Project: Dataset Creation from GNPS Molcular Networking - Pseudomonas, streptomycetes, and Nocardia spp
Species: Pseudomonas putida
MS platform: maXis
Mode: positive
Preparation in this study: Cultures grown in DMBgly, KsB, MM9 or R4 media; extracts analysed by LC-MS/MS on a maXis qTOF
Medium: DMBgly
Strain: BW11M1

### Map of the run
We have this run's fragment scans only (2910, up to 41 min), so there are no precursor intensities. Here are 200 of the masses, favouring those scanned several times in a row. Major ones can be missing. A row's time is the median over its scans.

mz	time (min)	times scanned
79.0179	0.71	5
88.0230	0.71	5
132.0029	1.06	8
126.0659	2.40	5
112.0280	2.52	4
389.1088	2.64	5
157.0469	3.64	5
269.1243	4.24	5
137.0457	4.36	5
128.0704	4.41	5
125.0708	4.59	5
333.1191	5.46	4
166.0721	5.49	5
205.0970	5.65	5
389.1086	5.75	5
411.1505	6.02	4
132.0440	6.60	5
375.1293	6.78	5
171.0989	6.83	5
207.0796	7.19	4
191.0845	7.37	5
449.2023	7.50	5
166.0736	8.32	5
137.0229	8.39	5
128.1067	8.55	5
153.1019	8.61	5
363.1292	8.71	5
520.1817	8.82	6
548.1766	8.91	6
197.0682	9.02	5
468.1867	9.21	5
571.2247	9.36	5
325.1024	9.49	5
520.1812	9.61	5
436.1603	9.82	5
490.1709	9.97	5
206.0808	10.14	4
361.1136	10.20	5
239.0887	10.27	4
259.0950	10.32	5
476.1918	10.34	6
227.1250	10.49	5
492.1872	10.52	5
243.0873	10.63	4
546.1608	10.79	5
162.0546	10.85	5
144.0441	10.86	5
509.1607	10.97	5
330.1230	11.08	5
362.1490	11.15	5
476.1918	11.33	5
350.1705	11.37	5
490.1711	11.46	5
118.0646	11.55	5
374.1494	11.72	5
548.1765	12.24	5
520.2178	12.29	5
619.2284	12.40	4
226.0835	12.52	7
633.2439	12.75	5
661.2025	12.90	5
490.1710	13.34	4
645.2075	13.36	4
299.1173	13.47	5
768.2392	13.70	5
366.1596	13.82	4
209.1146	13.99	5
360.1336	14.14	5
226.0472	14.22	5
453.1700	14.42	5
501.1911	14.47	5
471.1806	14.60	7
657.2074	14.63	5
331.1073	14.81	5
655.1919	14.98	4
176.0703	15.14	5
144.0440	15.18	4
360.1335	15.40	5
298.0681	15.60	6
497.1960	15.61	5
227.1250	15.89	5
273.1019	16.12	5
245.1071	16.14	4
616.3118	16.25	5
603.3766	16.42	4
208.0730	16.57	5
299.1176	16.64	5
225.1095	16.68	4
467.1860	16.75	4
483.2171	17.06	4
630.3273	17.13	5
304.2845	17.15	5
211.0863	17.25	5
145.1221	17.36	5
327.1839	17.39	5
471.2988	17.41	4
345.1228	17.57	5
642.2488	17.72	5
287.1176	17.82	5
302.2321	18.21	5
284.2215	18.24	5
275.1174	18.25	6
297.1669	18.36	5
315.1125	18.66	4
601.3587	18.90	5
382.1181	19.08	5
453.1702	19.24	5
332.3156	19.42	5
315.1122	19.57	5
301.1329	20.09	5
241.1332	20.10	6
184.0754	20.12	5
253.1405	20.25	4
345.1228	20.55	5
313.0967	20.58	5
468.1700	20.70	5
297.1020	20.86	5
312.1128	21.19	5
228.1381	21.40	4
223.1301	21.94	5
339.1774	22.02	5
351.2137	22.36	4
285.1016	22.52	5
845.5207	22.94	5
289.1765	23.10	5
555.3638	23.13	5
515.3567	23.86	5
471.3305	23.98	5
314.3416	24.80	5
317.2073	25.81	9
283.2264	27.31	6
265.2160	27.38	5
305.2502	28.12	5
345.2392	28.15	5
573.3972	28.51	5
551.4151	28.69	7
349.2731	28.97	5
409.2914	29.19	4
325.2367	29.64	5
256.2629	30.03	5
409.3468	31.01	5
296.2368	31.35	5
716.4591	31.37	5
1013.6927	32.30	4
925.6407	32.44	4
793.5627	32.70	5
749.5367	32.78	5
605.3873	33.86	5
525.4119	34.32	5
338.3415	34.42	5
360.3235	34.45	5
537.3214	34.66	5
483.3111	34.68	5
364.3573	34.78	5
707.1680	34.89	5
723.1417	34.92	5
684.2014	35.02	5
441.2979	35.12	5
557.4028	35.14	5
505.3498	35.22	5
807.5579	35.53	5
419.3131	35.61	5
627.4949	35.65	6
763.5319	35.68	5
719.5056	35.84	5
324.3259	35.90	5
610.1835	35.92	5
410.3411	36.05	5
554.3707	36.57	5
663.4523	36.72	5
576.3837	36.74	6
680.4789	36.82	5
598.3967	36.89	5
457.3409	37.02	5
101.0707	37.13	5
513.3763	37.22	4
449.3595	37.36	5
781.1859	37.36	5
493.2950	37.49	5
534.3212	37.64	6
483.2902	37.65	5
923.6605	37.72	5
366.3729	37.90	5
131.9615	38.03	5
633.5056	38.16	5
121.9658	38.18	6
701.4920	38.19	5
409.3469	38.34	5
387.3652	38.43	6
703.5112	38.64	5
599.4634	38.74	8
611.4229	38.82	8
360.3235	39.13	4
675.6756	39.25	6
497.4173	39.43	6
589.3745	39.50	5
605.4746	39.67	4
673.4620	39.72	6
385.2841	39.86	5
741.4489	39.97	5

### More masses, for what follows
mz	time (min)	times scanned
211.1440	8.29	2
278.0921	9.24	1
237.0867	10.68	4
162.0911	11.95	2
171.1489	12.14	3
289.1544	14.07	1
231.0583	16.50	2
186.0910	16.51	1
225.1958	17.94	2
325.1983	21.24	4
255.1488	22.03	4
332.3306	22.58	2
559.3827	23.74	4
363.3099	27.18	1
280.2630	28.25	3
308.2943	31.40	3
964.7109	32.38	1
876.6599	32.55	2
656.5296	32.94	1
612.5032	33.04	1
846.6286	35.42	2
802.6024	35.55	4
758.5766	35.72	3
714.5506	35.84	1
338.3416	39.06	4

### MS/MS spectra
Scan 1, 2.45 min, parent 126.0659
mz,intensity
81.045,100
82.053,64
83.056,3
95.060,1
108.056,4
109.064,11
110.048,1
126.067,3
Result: Tentatively (NE)-N-[2-(1H-imidazol-5-yl)ethylidene]hydroxylamine, ON=CCc1cnc[nH]1 (C5H7N3O, [M+H]+).
Assigned peaks:
  m/z 126.067 C5H8N3O+ (precursor)
  m/z 109.064 C5H7N3+•
  m/z 108.056 C5H6N3+ (loss of H2O)
  m/z 81.045 C4H5N2+ (loss of CH3NO)
Chance of each structure for C5H7N3O [M+H]+:
  (NE)-N-[2-(1H-imidazol-5-yl)ethylidene]hydroxylamine, ON=CCc1cnc[nH]1: 0.56
  something else: 0.44

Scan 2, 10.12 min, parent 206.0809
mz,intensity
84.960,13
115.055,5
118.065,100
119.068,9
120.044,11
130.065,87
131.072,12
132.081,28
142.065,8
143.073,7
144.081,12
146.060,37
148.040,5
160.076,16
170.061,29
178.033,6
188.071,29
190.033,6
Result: Level 2: Indolelactic acid | C11H11NO3 | [M+H]+ | C(=O)(O)C(O)Cc1c[nH]c2ccccc12. Belongs to Organoheterocyclic compounds > Indoles and derivatives.
Assigned peaks:
  m/z 188.071 C11H10NO2+ (loss of H2O)
  m/z 170.061 C11H8NO+ (loss of 2 H2O)
  m/z 160.076 C10H10NO+ (loss of CH2O2)
  m/z 146.060 C9H8NO+ (loss of C2H4O2)
  m/z 144.081 C10H10N+ (loss of CH2O3)
  m/z 142.065 C10H8N+ (loss of CH2O2 + H2O)
  m/z 132.081 C9H10N+ (loss of C2H2O3)
  m/z 130.065 C9H8N+ indolylmethyl (quinolinium)
  m/z 118.065 C8H8N+ (loss of C3H4O3)
  m/z 115.055 C9H7+ (loss of C2H5NO3)

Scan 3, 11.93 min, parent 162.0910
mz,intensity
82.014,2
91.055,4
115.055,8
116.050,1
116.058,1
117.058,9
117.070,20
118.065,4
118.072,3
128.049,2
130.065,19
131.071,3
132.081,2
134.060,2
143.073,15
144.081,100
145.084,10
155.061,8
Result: [M+H]+ of C10H11NO, probably Indole-3-ethanol, OCCc1c[nH]c2ccccc12. Likely class: Indoles and derivatives.
Assigned peaks:
  m/z 144.081 C10H10N+ (loss of H2O)
  m/z 143.073 C10H9N+•
  m/z 130.065 C9H8N+ indolylmethyl (quinolinium)
  m/z 118.065 C8H8N+ (loss of C2H4O)
  m/z 117.070 C9H9+ (loss of CH3NO)
  m/z 115.055 C9H7+ (loss of CH5NO)
  m/z 91.055 C7H7+ (loss of C3H5NO)
Chance of each structure for C10H11NO [M+H]+:
  Indole-3-ethanol, OCCc1c[nH]c2ccccc12: 0.75
  something else: 0.25

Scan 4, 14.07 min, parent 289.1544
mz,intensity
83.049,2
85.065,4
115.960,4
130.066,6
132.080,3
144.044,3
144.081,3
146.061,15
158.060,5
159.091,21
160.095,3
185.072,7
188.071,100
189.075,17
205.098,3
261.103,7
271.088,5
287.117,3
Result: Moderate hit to Trp-C5:0, CCCCC(=O)NC(Cc1c[nH]c2ccccc12)C(=O)O; C16H20N2O3 as [M+H]+. The formula is firmer than the structure.
Assigned peaks:
  m/z 205.098 C11H13N2O2+ (loss of C5H8O)
  m/z 188.071 C11H10NO2+ (loss of C5H11NO)
  m/z 159.091 C10H11N2+ (loss of C6H10O3)
  m/z 146.061 C9H8NO+ (loss of C7H13NO2)
  m/z 144.081 C10H10N+ (loss of C6H11NO3)
  m/z 144.044 C9H6NO+ (loss of C7H15NO2)
  m/z 132.080 C9H10N+ (loss of C7H11NO3)
  m/z 130.066 C9H8N+ (loss of C7H13NO3)
  m/z 85.065 C5H9O+

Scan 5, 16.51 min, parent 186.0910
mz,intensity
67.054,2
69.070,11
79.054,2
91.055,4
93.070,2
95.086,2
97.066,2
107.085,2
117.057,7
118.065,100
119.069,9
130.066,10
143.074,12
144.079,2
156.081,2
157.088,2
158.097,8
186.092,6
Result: Tentatively N-(2-ethynylphenyl)cyclopropanecarboxamide, C#Cc1ccccc1NC(=O)C1CC1 (C12H11NO, [M+H]+).
Assigned peaks:
  m/z 186.092 C12H12NO+ (precursor)
  m/z 158.097 C11H12N+ (loss of CO)
  m/z 143.074 C10H9N+•
  m/z 130.066 C9H8N+ (loss of C3H4O)
  m/z 118.065 C8H8N+ (loss of C4H4O)
  m/z 91.055 C7H7+ (loss of C5H5NO)
Chance of each structure for C12H11NO [M+H]+:
  N-(2-ethynylphenyl)cyclopropanecarboxamide, C#Cc1ccccc1NC(=O)C1CC1: 0.52
  N-(2-ethynylphenyl)but-2-enamide, C#Cc1ccccc1NC(=O)C=CC: 0.09
  something else: 0.39

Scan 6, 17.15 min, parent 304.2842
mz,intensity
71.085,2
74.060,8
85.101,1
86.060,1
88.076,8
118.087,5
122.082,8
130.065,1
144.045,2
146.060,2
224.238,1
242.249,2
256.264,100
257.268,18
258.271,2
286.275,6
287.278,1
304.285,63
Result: [M+H]+ of C17H37NO3; a weak lead is N,N-bis(2-hydroxyethyl)tridecan-1-amine oxide, CCCCCCCCCCCCC[N+]([O-])(CCO)CCO or something close to it. Likely class: Organonitrogen compounds.
Assigned peaks:
  m/z 304.285 C17H38NO3+ (precursor)
  m/z 286.275 C17H36NO2+ (loss of H2O)
  m/z 256.264 C16H34NO+ (loss of CH4O2)
  m/z 122.082 C4H12NO3+ (loss of C13H26)
  m/z 118.087 C5H12NO2+ (loss of C12H26O)
  m/z 88.076 C4H10NO+
  m/z 74.060 C3H8NO+

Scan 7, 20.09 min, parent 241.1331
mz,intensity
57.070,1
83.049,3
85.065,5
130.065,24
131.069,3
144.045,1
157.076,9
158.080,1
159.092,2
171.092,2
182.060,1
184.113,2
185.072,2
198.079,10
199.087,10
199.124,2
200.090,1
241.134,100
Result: [M+H]+ of C15H16N2O; a weak lead is Labradorin 1, CC(C)Cc1ncc(-c2c[nH]c3ccccc23)o1 or something close to it.
Assigned peaks:
  m/z 241.134 C15H17N2O+ (precursor)
  m/z 199.124 C13H15N2+ (loss of C2H2O)
  m/z 199.087 C12H11N2O+ (loss of C3H6)
  m/z 198.079 C12H10N2O+•
  m/z 185.072 C11H9N2O+ (loss of C4H8)
  m/z 184.113 C13H14N+ (loss of C2H3NO)
  m/z 182.060 C12H8NO+ (loss of C3H9N)
  m/z 171.092 C11H11N2+ (loss of C4H6O)
  m/z 159.092 C10H11N2+ (loss of C5H6O)
  m/z 157.076 C10H9N2+ (loss of C5H8O)
  m/z 144.045 C9H6NO+ (loss of C6H11N)
  m/z 130.065 C9H8N+ (loss of C6H9NO)
  m/z 85.065 C5H9O+ (loss of C10H8N2)
  m/z 83.049 C5H7O+ (loss of C10H10N2)
  m/z 57.070 C4H9+ (loss of C11H8N2O)
Chance of each structure for C15H16N2O [M+H]+:
  Labradorin 1, CC(C)Cc1ncc(-c2c[nH]c3ccccc23)o1: 0.26
  something else: 0.74

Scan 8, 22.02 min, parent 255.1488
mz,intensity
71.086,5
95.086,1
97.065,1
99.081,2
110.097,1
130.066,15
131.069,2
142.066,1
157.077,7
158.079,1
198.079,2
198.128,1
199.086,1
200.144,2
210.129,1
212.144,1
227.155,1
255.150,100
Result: [M+H]+ of C16H18N2O; a weak lead is Labradorin 2, CCCCCc1ncc(-c2c[nH]c3ccccc23)o1 or something close to it. Likely class: Indoles and derivatives.
Assigned peaks:
  m/z 255.150 C16H19N2O+ (precursor)
  m/z 227.155 C15H19N2+ (loss of CO)
  m/z 212.144 C15H18N+ (loss of HNCO)
  m/z 210.129 C15H16N+ (loss of CH3NO)
  m/z 200.144 C14H18N+ (loss of C2HNO)
  m/z 198.128 C14H16N+ (loss of C2H3NO)
  m/z 198.079 C12H10N2O+•
  m/z 157.077 C10H9N2+ (loss of C6H10O)
  m/z 142.066 C10H8N+ (loss of C6H11NO)
  m/z 130.066 C9H8N+ (loss of C7H11NO)
  m/z 110.097 C7H12N+ (loss of C9H7NO)
  m/z 99.081 C6H11O+ (loss of C10H8N2)
  m/z 97.065 C6H9O+ (loss of C10H10N2)
  m/z 95.086 C7H11+ (loss of C9H8N2O)
  m/z 71.086 C5H11+ (loss of C11H8N2O)
Chance of each structure for C16H18N2O [M+H]+:
  Labradorin 2, CCCCCc1ncc(-c2c[nH]c3ccccc23)o1: 0.21
  4-(1H-indol-3-yl)-5-(2-methylpropyl)furan-2-amine, CC(C)Cc1oc(N)cc1-c1c[nH]c2ccccc12: 0.05
  something else: 0.74

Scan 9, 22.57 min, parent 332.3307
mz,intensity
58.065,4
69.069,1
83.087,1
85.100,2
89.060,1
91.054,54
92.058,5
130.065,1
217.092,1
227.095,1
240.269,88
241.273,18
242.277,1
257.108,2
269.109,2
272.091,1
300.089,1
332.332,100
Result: [M]+ of C23H42N: Benzyl-dimethyl-tetradecylammonium, CCCCCCCCCCCCCC[N+](C)(C)Cc1ccccc1, or an isomer much like it. Likely class: Benzene and substituted derivatives.
Assigned peaks:
  m/z 332.332 C23H42N+ (precursor)
  m/z 240.269 C16H34N+ (loss of C7H8)
  m/z 91.054 C7H7+
  m/z 58.065 C3H8N+

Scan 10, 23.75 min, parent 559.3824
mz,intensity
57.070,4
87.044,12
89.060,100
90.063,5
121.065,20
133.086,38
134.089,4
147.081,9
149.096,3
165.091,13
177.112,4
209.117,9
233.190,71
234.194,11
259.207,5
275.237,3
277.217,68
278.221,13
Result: Tentatively Anapoe-X-114, CC(C)(C)CC(C)(C)c1ccc(OCCOCCOCCOCCOCCOCCOCCOCCO)cc1 (C30H54O9, [M+H]+). Likely class: Benzene and substituted derivatives.
Assigned peaks:
  m/z 277.217 C18H29O2+
  m/z 259.207 C18H27O+
  m/z 233.190 C16H25O+
  m/z 209.117 C12H17O3+
  m/z 177.112 C8H17O4+
  m/z 165.091 C10H13O2+
  m/z 147.081 C10H11O+
  m/z 133.086 C6H13O3+
  m/z 121.065 C8H9O+
  m/z 89.060 C4H9O2+
  m/z 87.044 C4H7O2+
  m/z 57.070 C4H9+
Chance of each structure for C30H54O9 [M+H]+:
  Anapoe-X-114, CC(C)(C)CC(C)(C)c1ccc(OCCOCCOCCOCCOCCOCCOCCOCCO)cc1: 0.68
  something else: 0.32

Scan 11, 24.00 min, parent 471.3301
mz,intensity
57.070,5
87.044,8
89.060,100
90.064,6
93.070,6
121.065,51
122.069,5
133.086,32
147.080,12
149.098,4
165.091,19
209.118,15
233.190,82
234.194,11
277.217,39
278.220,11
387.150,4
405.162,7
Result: Tentatively CC(C)(C)CC(C)(C)c1ccc(OCCOCCOCCOCCOCCOCCO)cc1 (C26H46O7, [M+H]+).
Assigned peaks:
  m/z 277.217 C18H29O2+ (loss of C8H18O5)
  m/z 233.190 C16H25O+
  m/z 209.118 C12H17O3+
  m/z 165.091 C10H13O2+
  m/z 147.080 C10H11O+
  m/z 121.065 C8H9O+
  m/z 93.070 C7H9+
  m/z 87.044 C4H7O2+
  m/z 57.070 C4H9+
Chance of each structure for C26H46O7 [M+H]+:
  CC(C)(C)CC(C)(C)c1ccc(OCCOCCOCCOCCOCCOCCO)cc1: 0.56
  CCCCCCCCc1ccc(OCCOCCOCCOCCOCCOCCO)cc1: 0.09
  something else: 0.35

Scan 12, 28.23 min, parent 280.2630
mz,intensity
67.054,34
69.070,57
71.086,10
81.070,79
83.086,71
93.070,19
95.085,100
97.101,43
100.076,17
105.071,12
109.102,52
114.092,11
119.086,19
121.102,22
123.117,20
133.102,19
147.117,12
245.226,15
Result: Tentatively the lipid FA 18:2 amide (C18H33NO, [M+H]+).
Assigned peaks:
  m/z 245.226 C18H29+ (loss of H2O + NH3)
  m/z 147.117 C11H15+
  m/z 133.102 C10H13+
  m/z 123.117 C9H15+ (loss of C9H19NO)
  m/z 121.102 C9H13+ (loss of C9H21NO)
  m/z 119.086 C9H11+
  m/z 114.092 C6H12NO+ (loss of C12H22)
  m/z 109.102 C8H13+ (loss of C10H21NO)
  m/z 105.071 C8H9+
  m/z 100.076 C5H10NO+ (loss of C13H24)
  m/z 97.101 C7H13+ (loss of C11H21NO)
  m/z 95.085 C7H11+ (loss of C11H23NO)
  m/z 93.070 C7H9+ (loss of C11H25NO)
  m/z 83.086 C6H11+ (loss of C12H23NO)
  m/z 81.070 C6H9+ (loss of C12H25NO)
  m/z 71.086 C5H11+
  m/z 69.070 C5H9+
  m/z 67.054 C5H7+

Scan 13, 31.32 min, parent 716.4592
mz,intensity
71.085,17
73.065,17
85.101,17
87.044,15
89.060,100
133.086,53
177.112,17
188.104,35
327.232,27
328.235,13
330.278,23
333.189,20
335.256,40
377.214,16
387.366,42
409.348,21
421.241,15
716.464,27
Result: [M+NH4]+ of C34H66O12S; a weak lead is CCCCCCCCC=CCCCCCCCCOCCOCCOCCOCCOCCOCCOCCOC(=O)CS(=O)(=O)O or something close to it.
Assigned peaks:
  m/z 716.464 C34H70NO12S+ (precursor)
  m/z 387.366 C24H51OS+
  m/z 377.214 C22H33O3S+
  m/z 333.189 C20H29O2S+
  m/z 327.232 C22H31O2+
  m/z 177.112 C8H17O4+
  m/z 133.086 C6H13O3+
  m/z 89.060 C4H9O2+
  m/z 87.044 C4H7O2+
  m/z 85.101 C6H13+
  m/z 73.065 C4H9O+
  m/z 71.085 C5H11+

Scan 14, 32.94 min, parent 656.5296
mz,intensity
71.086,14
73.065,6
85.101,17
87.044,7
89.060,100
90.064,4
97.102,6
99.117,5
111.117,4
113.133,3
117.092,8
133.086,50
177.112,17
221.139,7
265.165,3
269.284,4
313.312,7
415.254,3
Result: [M+NH4]+ of C34H70O10; a weak lead is CCCCCCCCCCCCCCCCOCCOCCOCCOCCOCCOCCOCCOCCOCCO or something close to it. Likely class: Organooxygen compounds.
Assigned peaks:
  m/z 117.092 C6H13O2+
  m/z 111.117 C8H15+
  m/z 99.117 C7H15+
  m/z 97.102 C7H13+
  m/z 87.044 C4H7O2+
  m/z 85.101 C6H13+
  m/z 73.065 C4H9O+
  m/z 71.086 C5H11+

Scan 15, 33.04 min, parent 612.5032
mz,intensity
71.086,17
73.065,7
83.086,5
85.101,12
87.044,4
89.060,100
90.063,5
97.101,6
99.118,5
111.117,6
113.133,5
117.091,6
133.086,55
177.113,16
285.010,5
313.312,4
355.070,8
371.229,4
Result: [M+NH4]+ of C32H66O9; a weak lead is CCCCCCCCCCCCCCCCOCCOCCOCCOCCOCCOCCOCCOCCO or something close to it. Likely class: Organooxygen compounds.
Assigned peaks:
  m/z 117.091 C6H13O2+
  m/z 113.133 C8H17+
  m/z 111.117 C8H15+
  m/z 99.118 C7H15+
  m/z 97.101 C7H13+
  m/z 87.044 C4H7O2+
  m/z 85.101 C6H13+
  m/z 83.086 C6H11+
  m/z 73.065 C4H9O+
  m/z 71.086 C5H11+

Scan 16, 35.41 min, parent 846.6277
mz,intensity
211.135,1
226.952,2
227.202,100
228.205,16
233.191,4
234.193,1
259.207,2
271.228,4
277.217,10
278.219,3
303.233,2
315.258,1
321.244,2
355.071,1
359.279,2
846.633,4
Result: Likely CCCCCCCCCCCC(=O)OCCOCCOCCOCCOCCOCCOCCOCCOCCOCCOc1ccc(CCCCCCCC)cc1 or a close isomer (C46H84O12, [M+NH4]+). Likely class: Benzene and substituted derivatives.
Assigned peaks:
  m/z 846.633 C46H88NO12+ (precursor)
  m/z 277.217 C18H29O2+
  m/z 227.202 C14H27O2+

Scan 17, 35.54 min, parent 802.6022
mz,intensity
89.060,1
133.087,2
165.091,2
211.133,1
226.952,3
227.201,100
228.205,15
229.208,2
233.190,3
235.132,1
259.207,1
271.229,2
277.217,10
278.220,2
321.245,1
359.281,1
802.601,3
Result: Likely CCCCCCCCCCCC(=O)OCCOCCOCCOCCOCCOCCOCCOCCOCCOc1ccc(CCCCCCCC)cc1 or a close isomer (C44H80O11, [M+NH4]+). Likely class: Benzene and substituted derivatives.
Assigned peaks:
  m/z 802.601 C44H84NO11+ (precursor)
  m/z 277.217 C18H29O2+
  m/z 227.201 C14H27O2+

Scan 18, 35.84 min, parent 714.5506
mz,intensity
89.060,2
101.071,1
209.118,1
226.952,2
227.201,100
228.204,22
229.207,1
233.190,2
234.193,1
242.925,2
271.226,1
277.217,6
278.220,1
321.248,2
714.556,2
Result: Likely CCCCCCCCCCCC(=O)OCCOCCOCCOCCOCCOCCOCCOc1ccc(CCCCCCCC)cc1 or a close isomer (C40H72O9, [M+NH4]+). Likely class: Benzene and substituted derivatives.
Assigned peaks:
  m/z 714.556 C40H76NO9+ (precursor)
  m/z 277.217 C18H29O2+
  m/z 227.201 C14H27O2+

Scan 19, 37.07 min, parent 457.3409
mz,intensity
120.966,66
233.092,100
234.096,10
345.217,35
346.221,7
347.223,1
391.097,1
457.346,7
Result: Tris(2-ethylhexyl)phosphate, C24H51O4P, [M+Na]+, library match (level 2). SMILES CCCCC(CC)COP(=O)(OCC(CC)CCCC)OCC(CC)CCCC.
Assigned peaks:
  m/z 457.346 C24H51NaO4P+ (precursor)
  m/z 345.217 C16H35NaO4P+ (loss of C8H16)
  m/z 233.092 C8H19NaO4P+

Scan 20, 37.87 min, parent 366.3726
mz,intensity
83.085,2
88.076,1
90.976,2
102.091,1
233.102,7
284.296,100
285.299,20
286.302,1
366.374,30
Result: Likely N-cyclohexyloctadecanamide, CCCCCCCCCCCCCCCCCC(=O)NC1CCCCC1 or a close isomer (C24H47NO, [M+H]+). Likely class: Fatty Acyls.
Assigned peaks:
  m/z 366.374 C24H48NO+ (precursor)
  m/z 284.296 C18H38NO+ (loss of C6H10)

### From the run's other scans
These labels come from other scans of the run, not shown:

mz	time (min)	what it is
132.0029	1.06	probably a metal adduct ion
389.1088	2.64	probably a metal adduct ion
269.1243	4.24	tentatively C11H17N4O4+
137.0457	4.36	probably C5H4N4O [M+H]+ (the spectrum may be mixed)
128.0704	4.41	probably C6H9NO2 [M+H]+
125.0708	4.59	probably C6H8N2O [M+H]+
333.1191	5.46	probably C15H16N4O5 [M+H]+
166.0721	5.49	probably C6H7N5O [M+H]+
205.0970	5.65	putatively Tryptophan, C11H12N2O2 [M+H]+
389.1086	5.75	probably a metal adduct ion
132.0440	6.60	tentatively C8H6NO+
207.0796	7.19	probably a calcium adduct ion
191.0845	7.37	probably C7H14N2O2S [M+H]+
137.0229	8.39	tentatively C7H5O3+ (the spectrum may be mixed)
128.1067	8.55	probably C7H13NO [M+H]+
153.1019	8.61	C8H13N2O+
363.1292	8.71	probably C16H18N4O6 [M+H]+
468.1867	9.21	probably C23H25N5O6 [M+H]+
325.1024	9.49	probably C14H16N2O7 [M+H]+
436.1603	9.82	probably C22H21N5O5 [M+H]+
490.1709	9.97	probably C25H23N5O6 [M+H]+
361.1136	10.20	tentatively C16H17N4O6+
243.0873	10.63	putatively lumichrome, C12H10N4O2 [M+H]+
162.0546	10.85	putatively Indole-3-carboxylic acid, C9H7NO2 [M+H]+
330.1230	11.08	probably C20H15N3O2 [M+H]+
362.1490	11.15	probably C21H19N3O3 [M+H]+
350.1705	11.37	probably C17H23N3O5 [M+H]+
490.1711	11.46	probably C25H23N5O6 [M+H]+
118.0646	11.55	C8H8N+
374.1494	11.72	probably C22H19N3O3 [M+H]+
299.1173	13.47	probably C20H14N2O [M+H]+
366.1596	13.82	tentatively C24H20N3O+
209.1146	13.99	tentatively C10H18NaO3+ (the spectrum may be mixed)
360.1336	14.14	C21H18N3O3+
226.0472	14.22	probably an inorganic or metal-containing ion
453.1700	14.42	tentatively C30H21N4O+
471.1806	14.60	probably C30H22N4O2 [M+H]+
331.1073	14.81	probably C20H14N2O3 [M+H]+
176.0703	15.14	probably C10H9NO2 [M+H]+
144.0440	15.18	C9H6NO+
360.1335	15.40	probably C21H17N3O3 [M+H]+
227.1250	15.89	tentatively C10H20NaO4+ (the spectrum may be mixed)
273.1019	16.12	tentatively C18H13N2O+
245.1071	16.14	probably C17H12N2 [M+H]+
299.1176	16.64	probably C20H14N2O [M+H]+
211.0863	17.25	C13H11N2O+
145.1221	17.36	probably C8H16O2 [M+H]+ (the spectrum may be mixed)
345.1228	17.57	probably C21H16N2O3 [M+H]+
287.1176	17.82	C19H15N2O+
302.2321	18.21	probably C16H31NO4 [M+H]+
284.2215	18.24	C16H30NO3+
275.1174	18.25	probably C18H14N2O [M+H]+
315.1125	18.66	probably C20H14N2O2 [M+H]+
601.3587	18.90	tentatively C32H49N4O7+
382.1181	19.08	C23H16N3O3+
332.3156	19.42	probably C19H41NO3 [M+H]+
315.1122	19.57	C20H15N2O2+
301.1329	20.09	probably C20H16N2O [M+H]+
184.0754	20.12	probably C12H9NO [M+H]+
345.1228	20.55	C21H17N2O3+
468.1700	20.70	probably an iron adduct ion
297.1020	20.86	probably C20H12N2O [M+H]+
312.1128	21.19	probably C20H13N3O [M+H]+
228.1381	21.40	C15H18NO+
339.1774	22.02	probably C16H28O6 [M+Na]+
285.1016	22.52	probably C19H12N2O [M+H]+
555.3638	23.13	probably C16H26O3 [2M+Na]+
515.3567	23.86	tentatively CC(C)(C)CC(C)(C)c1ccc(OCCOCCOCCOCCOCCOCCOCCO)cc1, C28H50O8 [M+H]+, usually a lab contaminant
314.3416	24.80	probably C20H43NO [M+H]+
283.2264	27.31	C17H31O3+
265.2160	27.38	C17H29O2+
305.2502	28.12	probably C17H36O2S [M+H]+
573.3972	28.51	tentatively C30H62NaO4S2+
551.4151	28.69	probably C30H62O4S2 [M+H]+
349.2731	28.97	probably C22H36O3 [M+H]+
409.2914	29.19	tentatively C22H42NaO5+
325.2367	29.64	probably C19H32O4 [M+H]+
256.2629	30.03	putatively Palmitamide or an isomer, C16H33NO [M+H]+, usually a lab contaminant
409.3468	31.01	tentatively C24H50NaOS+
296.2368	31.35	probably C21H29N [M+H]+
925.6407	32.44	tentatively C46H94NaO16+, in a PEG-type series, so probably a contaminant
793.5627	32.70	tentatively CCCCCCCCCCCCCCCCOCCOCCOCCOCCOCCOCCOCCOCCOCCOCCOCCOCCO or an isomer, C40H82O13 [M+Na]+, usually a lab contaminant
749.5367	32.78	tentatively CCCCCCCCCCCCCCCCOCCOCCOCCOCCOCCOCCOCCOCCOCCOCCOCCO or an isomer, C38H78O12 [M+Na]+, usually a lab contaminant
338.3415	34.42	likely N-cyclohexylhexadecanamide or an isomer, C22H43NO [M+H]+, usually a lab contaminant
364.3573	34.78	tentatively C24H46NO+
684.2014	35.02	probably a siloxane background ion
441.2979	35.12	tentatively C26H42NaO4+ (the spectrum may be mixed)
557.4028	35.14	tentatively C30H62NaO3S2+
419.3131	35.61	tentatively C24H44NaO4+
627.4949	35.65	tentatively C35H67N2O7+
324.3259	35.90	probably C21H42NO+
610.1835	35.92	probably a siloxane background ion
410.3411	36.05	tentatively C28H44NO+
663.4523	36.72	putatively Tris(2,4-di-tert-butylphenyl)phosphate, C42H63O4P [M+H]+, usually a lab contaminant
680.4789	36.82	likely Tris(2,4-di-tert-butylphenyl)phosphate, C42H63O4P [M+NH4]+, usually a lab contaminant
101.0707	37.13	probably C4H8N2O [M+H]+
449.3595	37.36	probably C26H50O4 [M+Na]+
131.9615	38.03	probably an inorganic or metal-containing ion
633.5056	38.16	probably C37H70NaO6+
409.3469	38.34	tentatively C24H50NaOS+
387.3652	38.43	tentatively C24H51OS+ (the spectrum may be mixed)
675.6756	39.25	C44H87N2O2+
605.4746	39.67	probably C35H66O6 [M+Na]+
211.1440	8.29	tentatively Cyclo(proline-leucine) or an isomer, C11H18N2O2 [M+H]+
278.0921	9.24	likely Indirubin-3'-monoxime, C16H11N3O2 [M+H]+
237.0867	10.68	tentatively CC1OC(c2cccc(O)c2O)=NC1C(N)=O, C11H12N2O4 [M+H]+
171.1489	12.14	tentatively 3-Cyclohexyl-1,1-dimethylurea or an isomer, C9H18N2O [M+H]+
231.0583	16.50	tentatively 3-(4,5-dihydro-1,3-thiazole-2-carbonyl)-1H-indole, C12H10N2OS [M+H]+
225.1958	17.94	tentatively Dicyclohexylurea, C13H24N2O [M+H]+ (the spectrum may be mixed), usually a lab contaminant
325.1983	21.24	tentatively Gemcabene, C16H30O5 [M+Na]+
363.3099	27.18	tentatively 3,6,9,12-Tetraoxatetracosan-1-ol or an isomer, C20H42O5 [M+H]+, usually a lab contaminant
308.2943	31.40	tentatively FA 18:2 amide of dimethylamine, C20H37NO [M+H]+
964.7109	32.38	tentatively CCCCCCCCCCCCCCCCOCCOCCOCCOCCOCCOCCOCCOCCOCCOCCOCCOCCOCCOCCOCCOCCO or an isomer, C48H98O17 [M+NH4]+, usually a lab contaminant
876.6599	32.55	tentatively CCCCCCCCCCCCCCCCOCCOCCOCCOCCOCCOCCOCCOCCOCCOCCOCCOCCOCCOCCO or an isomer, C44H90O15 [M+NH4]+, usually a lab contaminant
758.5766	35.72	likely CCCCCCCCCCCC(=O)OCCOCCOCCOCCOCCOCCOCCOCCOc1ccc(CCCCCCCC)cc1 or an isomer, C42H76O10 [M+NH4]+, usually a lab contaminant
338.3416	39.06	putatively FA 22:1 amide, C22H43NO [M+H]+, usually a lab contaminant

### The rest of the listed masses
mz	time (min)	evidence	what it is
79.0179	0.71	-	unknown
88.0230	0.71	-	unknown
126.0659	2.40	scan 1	tentatively (NE)-N-[2-(1H-imidazol-5-yl)ethylidene]hydroxylamine, C5H7N3O [M+H]+
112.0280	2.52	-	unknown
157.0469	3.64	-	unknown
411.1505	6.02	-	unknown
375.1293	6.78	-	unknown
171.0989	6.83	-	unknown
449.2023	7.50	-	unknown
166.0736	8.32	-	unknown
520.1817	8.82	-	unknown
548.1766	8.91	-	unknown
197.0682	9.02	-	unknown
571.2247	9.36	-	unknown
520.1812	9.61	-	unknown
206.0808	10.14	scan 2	putatively Indolelactic acid, C11H11NO3 [M+H]+
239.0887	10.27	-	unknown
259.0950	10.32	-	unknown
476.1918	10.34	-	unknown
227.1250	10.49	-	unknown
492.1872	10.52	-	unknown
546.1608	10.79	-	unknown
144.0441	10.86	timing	probably [M+H-H2O]+ of the molecule that gives 162.0546 (putatively Indole-3-carboxylic acid)
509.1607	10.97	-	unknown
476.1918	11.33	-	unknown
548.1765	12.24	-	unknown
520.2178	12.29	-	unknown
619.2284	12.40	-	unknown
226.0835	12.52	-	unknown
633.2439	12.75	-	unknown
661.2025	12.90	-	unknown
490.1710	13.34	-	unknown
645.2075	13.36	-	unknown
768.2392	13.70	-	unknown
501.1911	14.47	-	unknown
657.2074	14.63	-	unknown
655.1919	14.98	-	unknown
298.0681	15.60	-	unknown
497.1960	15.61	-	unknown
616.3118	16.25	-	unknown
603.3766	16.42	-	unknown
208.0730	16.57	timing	probably [M+Na]+ of the molecule that gives 186.0910 (tentatively N-(2-ethynylphenyl)cyclopropanecarboxamide)
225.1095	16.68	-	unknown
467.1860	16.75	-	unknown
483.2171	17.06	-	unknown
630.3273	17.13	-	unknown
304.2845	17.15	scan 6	tentatively N,N-bis(2-hydroxyethyl)tridecan-1-amine oxide or an isomer, C17H37NO3 [M+H]+, usually a lab contaminant
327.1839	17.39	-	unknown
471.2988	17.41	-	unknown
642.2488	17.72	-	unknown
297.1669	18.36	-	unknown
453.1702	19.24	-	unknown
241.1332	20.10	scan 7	tentatively Labradorin 1 or an isomer, C15H16N2O [M+H]+
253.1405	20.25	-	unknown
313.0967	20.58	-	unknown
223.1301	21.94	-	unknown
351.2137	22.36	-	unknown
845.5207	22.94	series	probably a PEG-type polymer or detergent, one of a series 44.026 Da apart in neutral mass
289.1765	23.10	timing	probably [M+Na]+ of the molecule that gives 555.3638 (C16H26O3)
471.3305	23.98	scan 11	tentatively CC(C)(C)CC(C)(C)c1ccc(OCCOCCOCCOCCOCCOCCO)cc1, C26H46O7 [M+H]+, usually a lab contaminant
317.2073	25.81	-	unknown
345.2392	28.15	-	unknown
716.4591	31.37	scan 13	tentatively CCCCCCCCC=CCCCCCCCCOCCOCCOCCOCCOCCOCCOCCOC(=O)CS(=O)(=O)O or an isomer, C34H66O12S [M+NH4]+, usually a lab contaminant
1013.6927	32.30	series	probably a PEG-type polymer or detergent, one of a series 44.026 Da apart in neutral mass
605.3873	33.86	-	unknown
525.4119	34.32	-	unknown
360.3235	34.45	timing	probably [M+Na]+ of the molecule that gives 338.3415 (likely N-cyclohexylhexadecanamide or an isomer), usually a lab contaminant
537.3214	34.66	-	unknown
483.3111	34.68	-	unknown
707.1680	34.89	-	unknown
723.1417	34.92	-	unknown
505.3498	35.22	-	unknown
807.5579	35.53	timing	probably [M+Na]+ of the molecule that gives 802.6024 (C44H80O11), usually a lab contaminant
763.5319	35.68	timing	probably [M+Na]+ of the molecule that gives 758.5766 (C42H76O10), usually a lab contaminant
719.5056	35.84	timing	probably [M+Na]+ of the molecule that gives 714.5506 (C40H72O9), usually a lab contaminant
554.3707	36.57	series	probably a PEG-type polymer or detergent, one of a series 44.026 Da apart in neutral mass
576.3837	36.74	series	probably a PEG-type polymer or detergent, one of a series 44.026 Da apart in neutral mass
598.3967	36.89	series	probably a PEG-type polymer or detergent, one of a series 44.026 Da apart in neutral mass
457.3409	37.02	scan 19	putatively Tris(2-ethylhexyl)phosphate, C24H51O4P [M+Na]+, usually a lab contaminant
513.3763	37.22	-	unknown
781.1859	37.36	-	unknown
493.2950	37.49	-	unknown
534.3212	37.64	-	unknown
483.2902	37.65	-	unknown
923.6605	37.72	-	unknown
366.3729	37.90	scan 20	likely N-cyclohexyloctadecanamide or an isomer, C24H47NO [M+H]+, usually a lab contaminant
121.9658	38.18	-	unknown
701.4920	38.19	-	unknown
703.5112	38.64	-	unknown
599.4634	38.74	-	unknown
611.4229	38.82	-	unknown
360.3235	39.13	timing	probably [M+Na]+ of the molecule that gives 338.3416 (putatively FA 22:1 amide), usually a lab contaminant
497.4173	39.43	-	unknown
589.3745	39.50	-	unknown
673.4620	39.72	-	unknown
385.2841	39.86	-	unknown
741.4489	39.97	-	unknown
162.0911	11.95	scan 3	likely Indole-3-ethanol, C10H11NO [M+H]+
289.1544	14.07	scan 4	tentatively Trp-C5:0 or an isomer, C16H20N2O3 [M+H]+
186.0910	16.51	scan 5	tentatively N-(2-ethynylphenyl)cyclopropanecarboxamide, C12H11NO [M+H]+
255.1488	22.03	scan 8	tentatively Labradorin 2 or an isomer, C16H18N2O [M+H]+
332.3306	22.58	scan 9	Benzyl-dimethyl-tetradecylammonium or an isomer, C23H42N [M]+, usually a lab contaminant
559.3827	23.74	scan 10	tentatively Anapoe-X-114, C30H54O9 [M+H]+, usually a lab contaminant
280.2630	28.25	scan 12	tentatively FA 18:2 amide, C18H33NO [M+H]+
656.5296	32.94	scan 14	tentatively CCCCCCCCCCCCCCCCOCCOCCOCCOCCOCCOCCOCCOCCOCCO or an isomer, C34H70O10 [M+NH4]+, usually a lab contaminant
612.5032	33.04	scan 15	tentatively CCCCCCCCCCCCCCCCOCCOCCOCCOCCOCCOCCOCCOCCO or an isomer, C32H66O9 [M+NH4]+, usually a lab contaminant
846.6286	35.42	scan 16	likely CCCCCCCCCCCC(=O)OCCOCCOCCOCCOCCOCCOCCOCCOCCOCCOc1ccc(CCCCCCCC)cc1 or an isomer, C46H84O12 [M+NH4]+, usually a lab contaminant
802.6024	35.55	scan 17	likely CCCCCCCCCCCC(=O)OCCOCCOCCOCCOCCOCCOCCOCCOCCOc1ccc(CCCCCCCC)cc1 or an isomer, C44H80O11 [M+NH4]+, usually a lab contaminant
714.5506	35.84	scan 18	likely CCCCCCCCCCCC(=O)OCCOCCOCCOCCOCCOCCOCCOc1ccc(CCCCCCCC)cc1 or an isomer, C40H72O9 [M+NH4]+, usually a lab contaminant

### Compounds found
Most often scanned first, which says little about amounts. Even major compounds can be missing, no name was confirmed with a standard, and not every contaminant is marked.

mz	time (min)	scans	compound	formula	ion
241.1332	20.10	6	tentatively Labradorin 1 or an isomer	C15H16N2O	[M+H]+
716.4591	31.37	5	tentatively CCCCCCCCC=CCCCCCCCCOCCOCCOCCOCCOCCOCCOCCOC(=O)CS(=O)(=O)O or an isomer, usually a lab contaminant	C34H66O12S	[M+NH4]+
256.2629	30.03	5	putatively Palmitamide or an isomer, usually a lab contaminant	C16H33NO	[M+H]+
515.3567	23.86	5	tentatively CC(C)(C)CC(C)(C)c1ccc(OCCOCCOCCOCCOCCOCCOCCO)cc1, usually a lab contaminant	C28H50O8	[M+H]+
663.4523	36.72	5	putatively Tris(2,4-di-tert-butylphenyl)phosphate, usually a lab contaminant	C42H63O4P	[M+H]+
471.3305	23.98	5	tentatively CC(C)(C)CC(C)(C)c1ccc(OCCOCCOCCOCCOCCOCCO)cc1, usually a lab contaminant	C26H46O7	[M+H]+
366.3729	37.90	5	likely N-cyclohexyloctadecanamide or an isomer, usually a lab contaminant	C24H47NO	[M+H]+
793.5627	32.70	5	tentatively CCCCCCCCCCCCCCCCOCCOCCOCCOCCOCCOCCOCCOCCOCCOCCOCCOCCO or an isomer, usually a lab contaminant	C40H82O13	[M+Na]+
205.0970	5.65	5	putatively Tryptophan	C11H12N2O2	[M+H]+
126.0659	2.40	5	tentatively (NE)-N-[2-(1H-imidazol-5-yl)ethylidene]hydroxylamine	C5H7N3O	[M+H]+
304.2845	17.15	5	tentatively N,N-bis(2-hydroxyethyl)tridecan-1-amine oxide or an isomer, usually a lab contaminant	C17H37NO3	[M+H]+
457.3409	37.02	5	putatively Tris(2-ethylhexyl)phosphate, usually a lab contaminant	C24H51O4P	[M+Na]+
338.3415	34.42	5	likely N-cyclohexylhexadecanamide or an isomer, usually a lab contaminant	C22H43NO	[M+H]+
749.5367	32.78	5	tentatively CCCCCCCCCCCCCCCCOCCOCCOCCOCCOCCOCCOCCOCCOCCOCCOCCO or an isomer, usually a lab contaminant	C38H78O12	[M+Na]+
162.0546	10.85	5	putatively Indole-3-carboxylic acid	C9H7NO2	[M+H]+
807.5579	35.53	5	likely CCCCCCCCCCCC(=O)OCCOCCOCCOCCOCCOCCOCCOCCOCCOc1ccc(CCCCCCCC)cc1 or an isomer, usually a lab contaminant	C44H80O11	probably [M+Na]+
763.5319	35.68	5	likely CCCCCCCCCCCC(=O)OCCOCCOCCOCCOCCOCCOCCOCCOc1ccc(CCCCCCCC)cc1 or an isomer, usually a lab contaminant	C42H76O10	probably [M+Na]+
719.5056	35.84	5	likely CCCCCCCCCCCC(=O)OCCOCCOCCOCCOCCOCCOCCOc1ccc(CCCCCCCC)cc1 or an isomer, usually a lab contaminant	C40H72O9	probably [M+Na]+
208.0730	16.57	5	tentatively N-(2-ethynylphenyl)cyclopropanecarboxamide	C12H11NO	probably [M+Na]+
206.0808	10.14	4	putatively Indolelactic acid	C11H11NO3	[M+H]+
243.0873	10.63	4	putatively lumichrome	C12H10N4O2	[M+H]+
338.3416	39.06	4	putatively FA 22:1 amide, usually a lab contaminant	C22H43NO	[M+H]+
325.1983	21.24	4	tentatively Gemcabene	C16H30O5	[M+Na]+
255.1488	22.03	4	tentatively Labradorin 2 or an isomer	C16H18N2O	[M+H]+
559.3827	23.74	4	tentatively Anapoe-X-114, usually a lab contaminant	C30H54O9	[M+H]+
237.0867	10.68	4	tentatively CC1OC(c2cccc(O)c2O)=NC1C(N)=O	C11H12N2O4	[M+H]+
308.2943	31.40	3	tentatively FA 18:2 amide of dimethylamine	C20H37NO	[M+H]+
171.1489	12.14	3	tentatively 3-Cyclohexyl-1,1-dimethylurea or an isomer	C9H18N2O	[M+H]+
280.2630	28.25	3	tentatively FA 18:2 amide	C18H33NO	[M+H]+
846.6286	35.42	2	likely CCCCCCCCCCCC(=O)OCCOCCOCCOCCOCCOCCOCCOCCOCCOCCOc1ccc(CCCCCCCC)cc1 or an isomer, usually a lab contaminant	C46H84O12	[M+NH4]+
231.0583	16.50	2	tentatively 3-(4,5-dihydro-1,3-thiazole-2-carbonyl)-1H-indole	C12H10N2OS	[M+H]+
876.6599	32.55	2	tentatively CCCCCCCCCCCCCCCCOCCOCCOCCOCCOCCOCCOCCOCCOCCOCCOCCOCCOCCOCCO or an isomer, usually a lab contaminant	C44H90O15	[M+NH4]+
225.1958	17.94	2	tentatively Dicyclohexylurea (the spectrum may be mixed), usually a lab contaminant	C13H24N2O	[M+H]+
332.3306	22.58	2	Benzyl-dimethyl-tetradecylammonium or an isomer, usually a lab contaminant	C23H42N	[M]+
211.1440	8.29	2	tentatively Cyclo(proline-leucine) or an isomer	C11H18N2O2	[M+H]+
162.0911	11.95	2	likely Indole-3-ethanol	C10H11NO	[M+H]+
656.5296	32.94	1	tentatively CCCCCCCCCCCCCCCCOCCOCCOCCOCCOCCOCCOCCOCCOCCO or an isomer, usually a lab contaminant	C34H70O10	[M+NH4]+
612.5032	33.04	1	tentatively CCCCCCCCCCCCCCCCOCCOCCOCCOCCOCCOCCOCCOCCO or an isomer, usually a lab contaminant	C32H66O9	[M+NH4]+
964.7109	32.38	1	tentatively CCCCCCCCCCCCCCCCOCCOCCOCCOCCOCCOCCOCCOCCOCCOCCOCCOCCOCCOCCOCCOCCO or an isomer, usually a lab contaminant	C48H98O17	[M+NH4]+
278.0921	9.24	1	likely Indirubin-3'-monoxime	C16H11N3O2	[M+H]+
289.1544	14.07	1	tentatively Trp-C5:0 or an isomer	C16H20N2O3	[M+H]+
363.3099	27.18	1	tentatively 3,6,9,12-Tetraoxatetracosan-1-ol or an isomer, usually a lab contaminant	C20H42O5	[M+H]+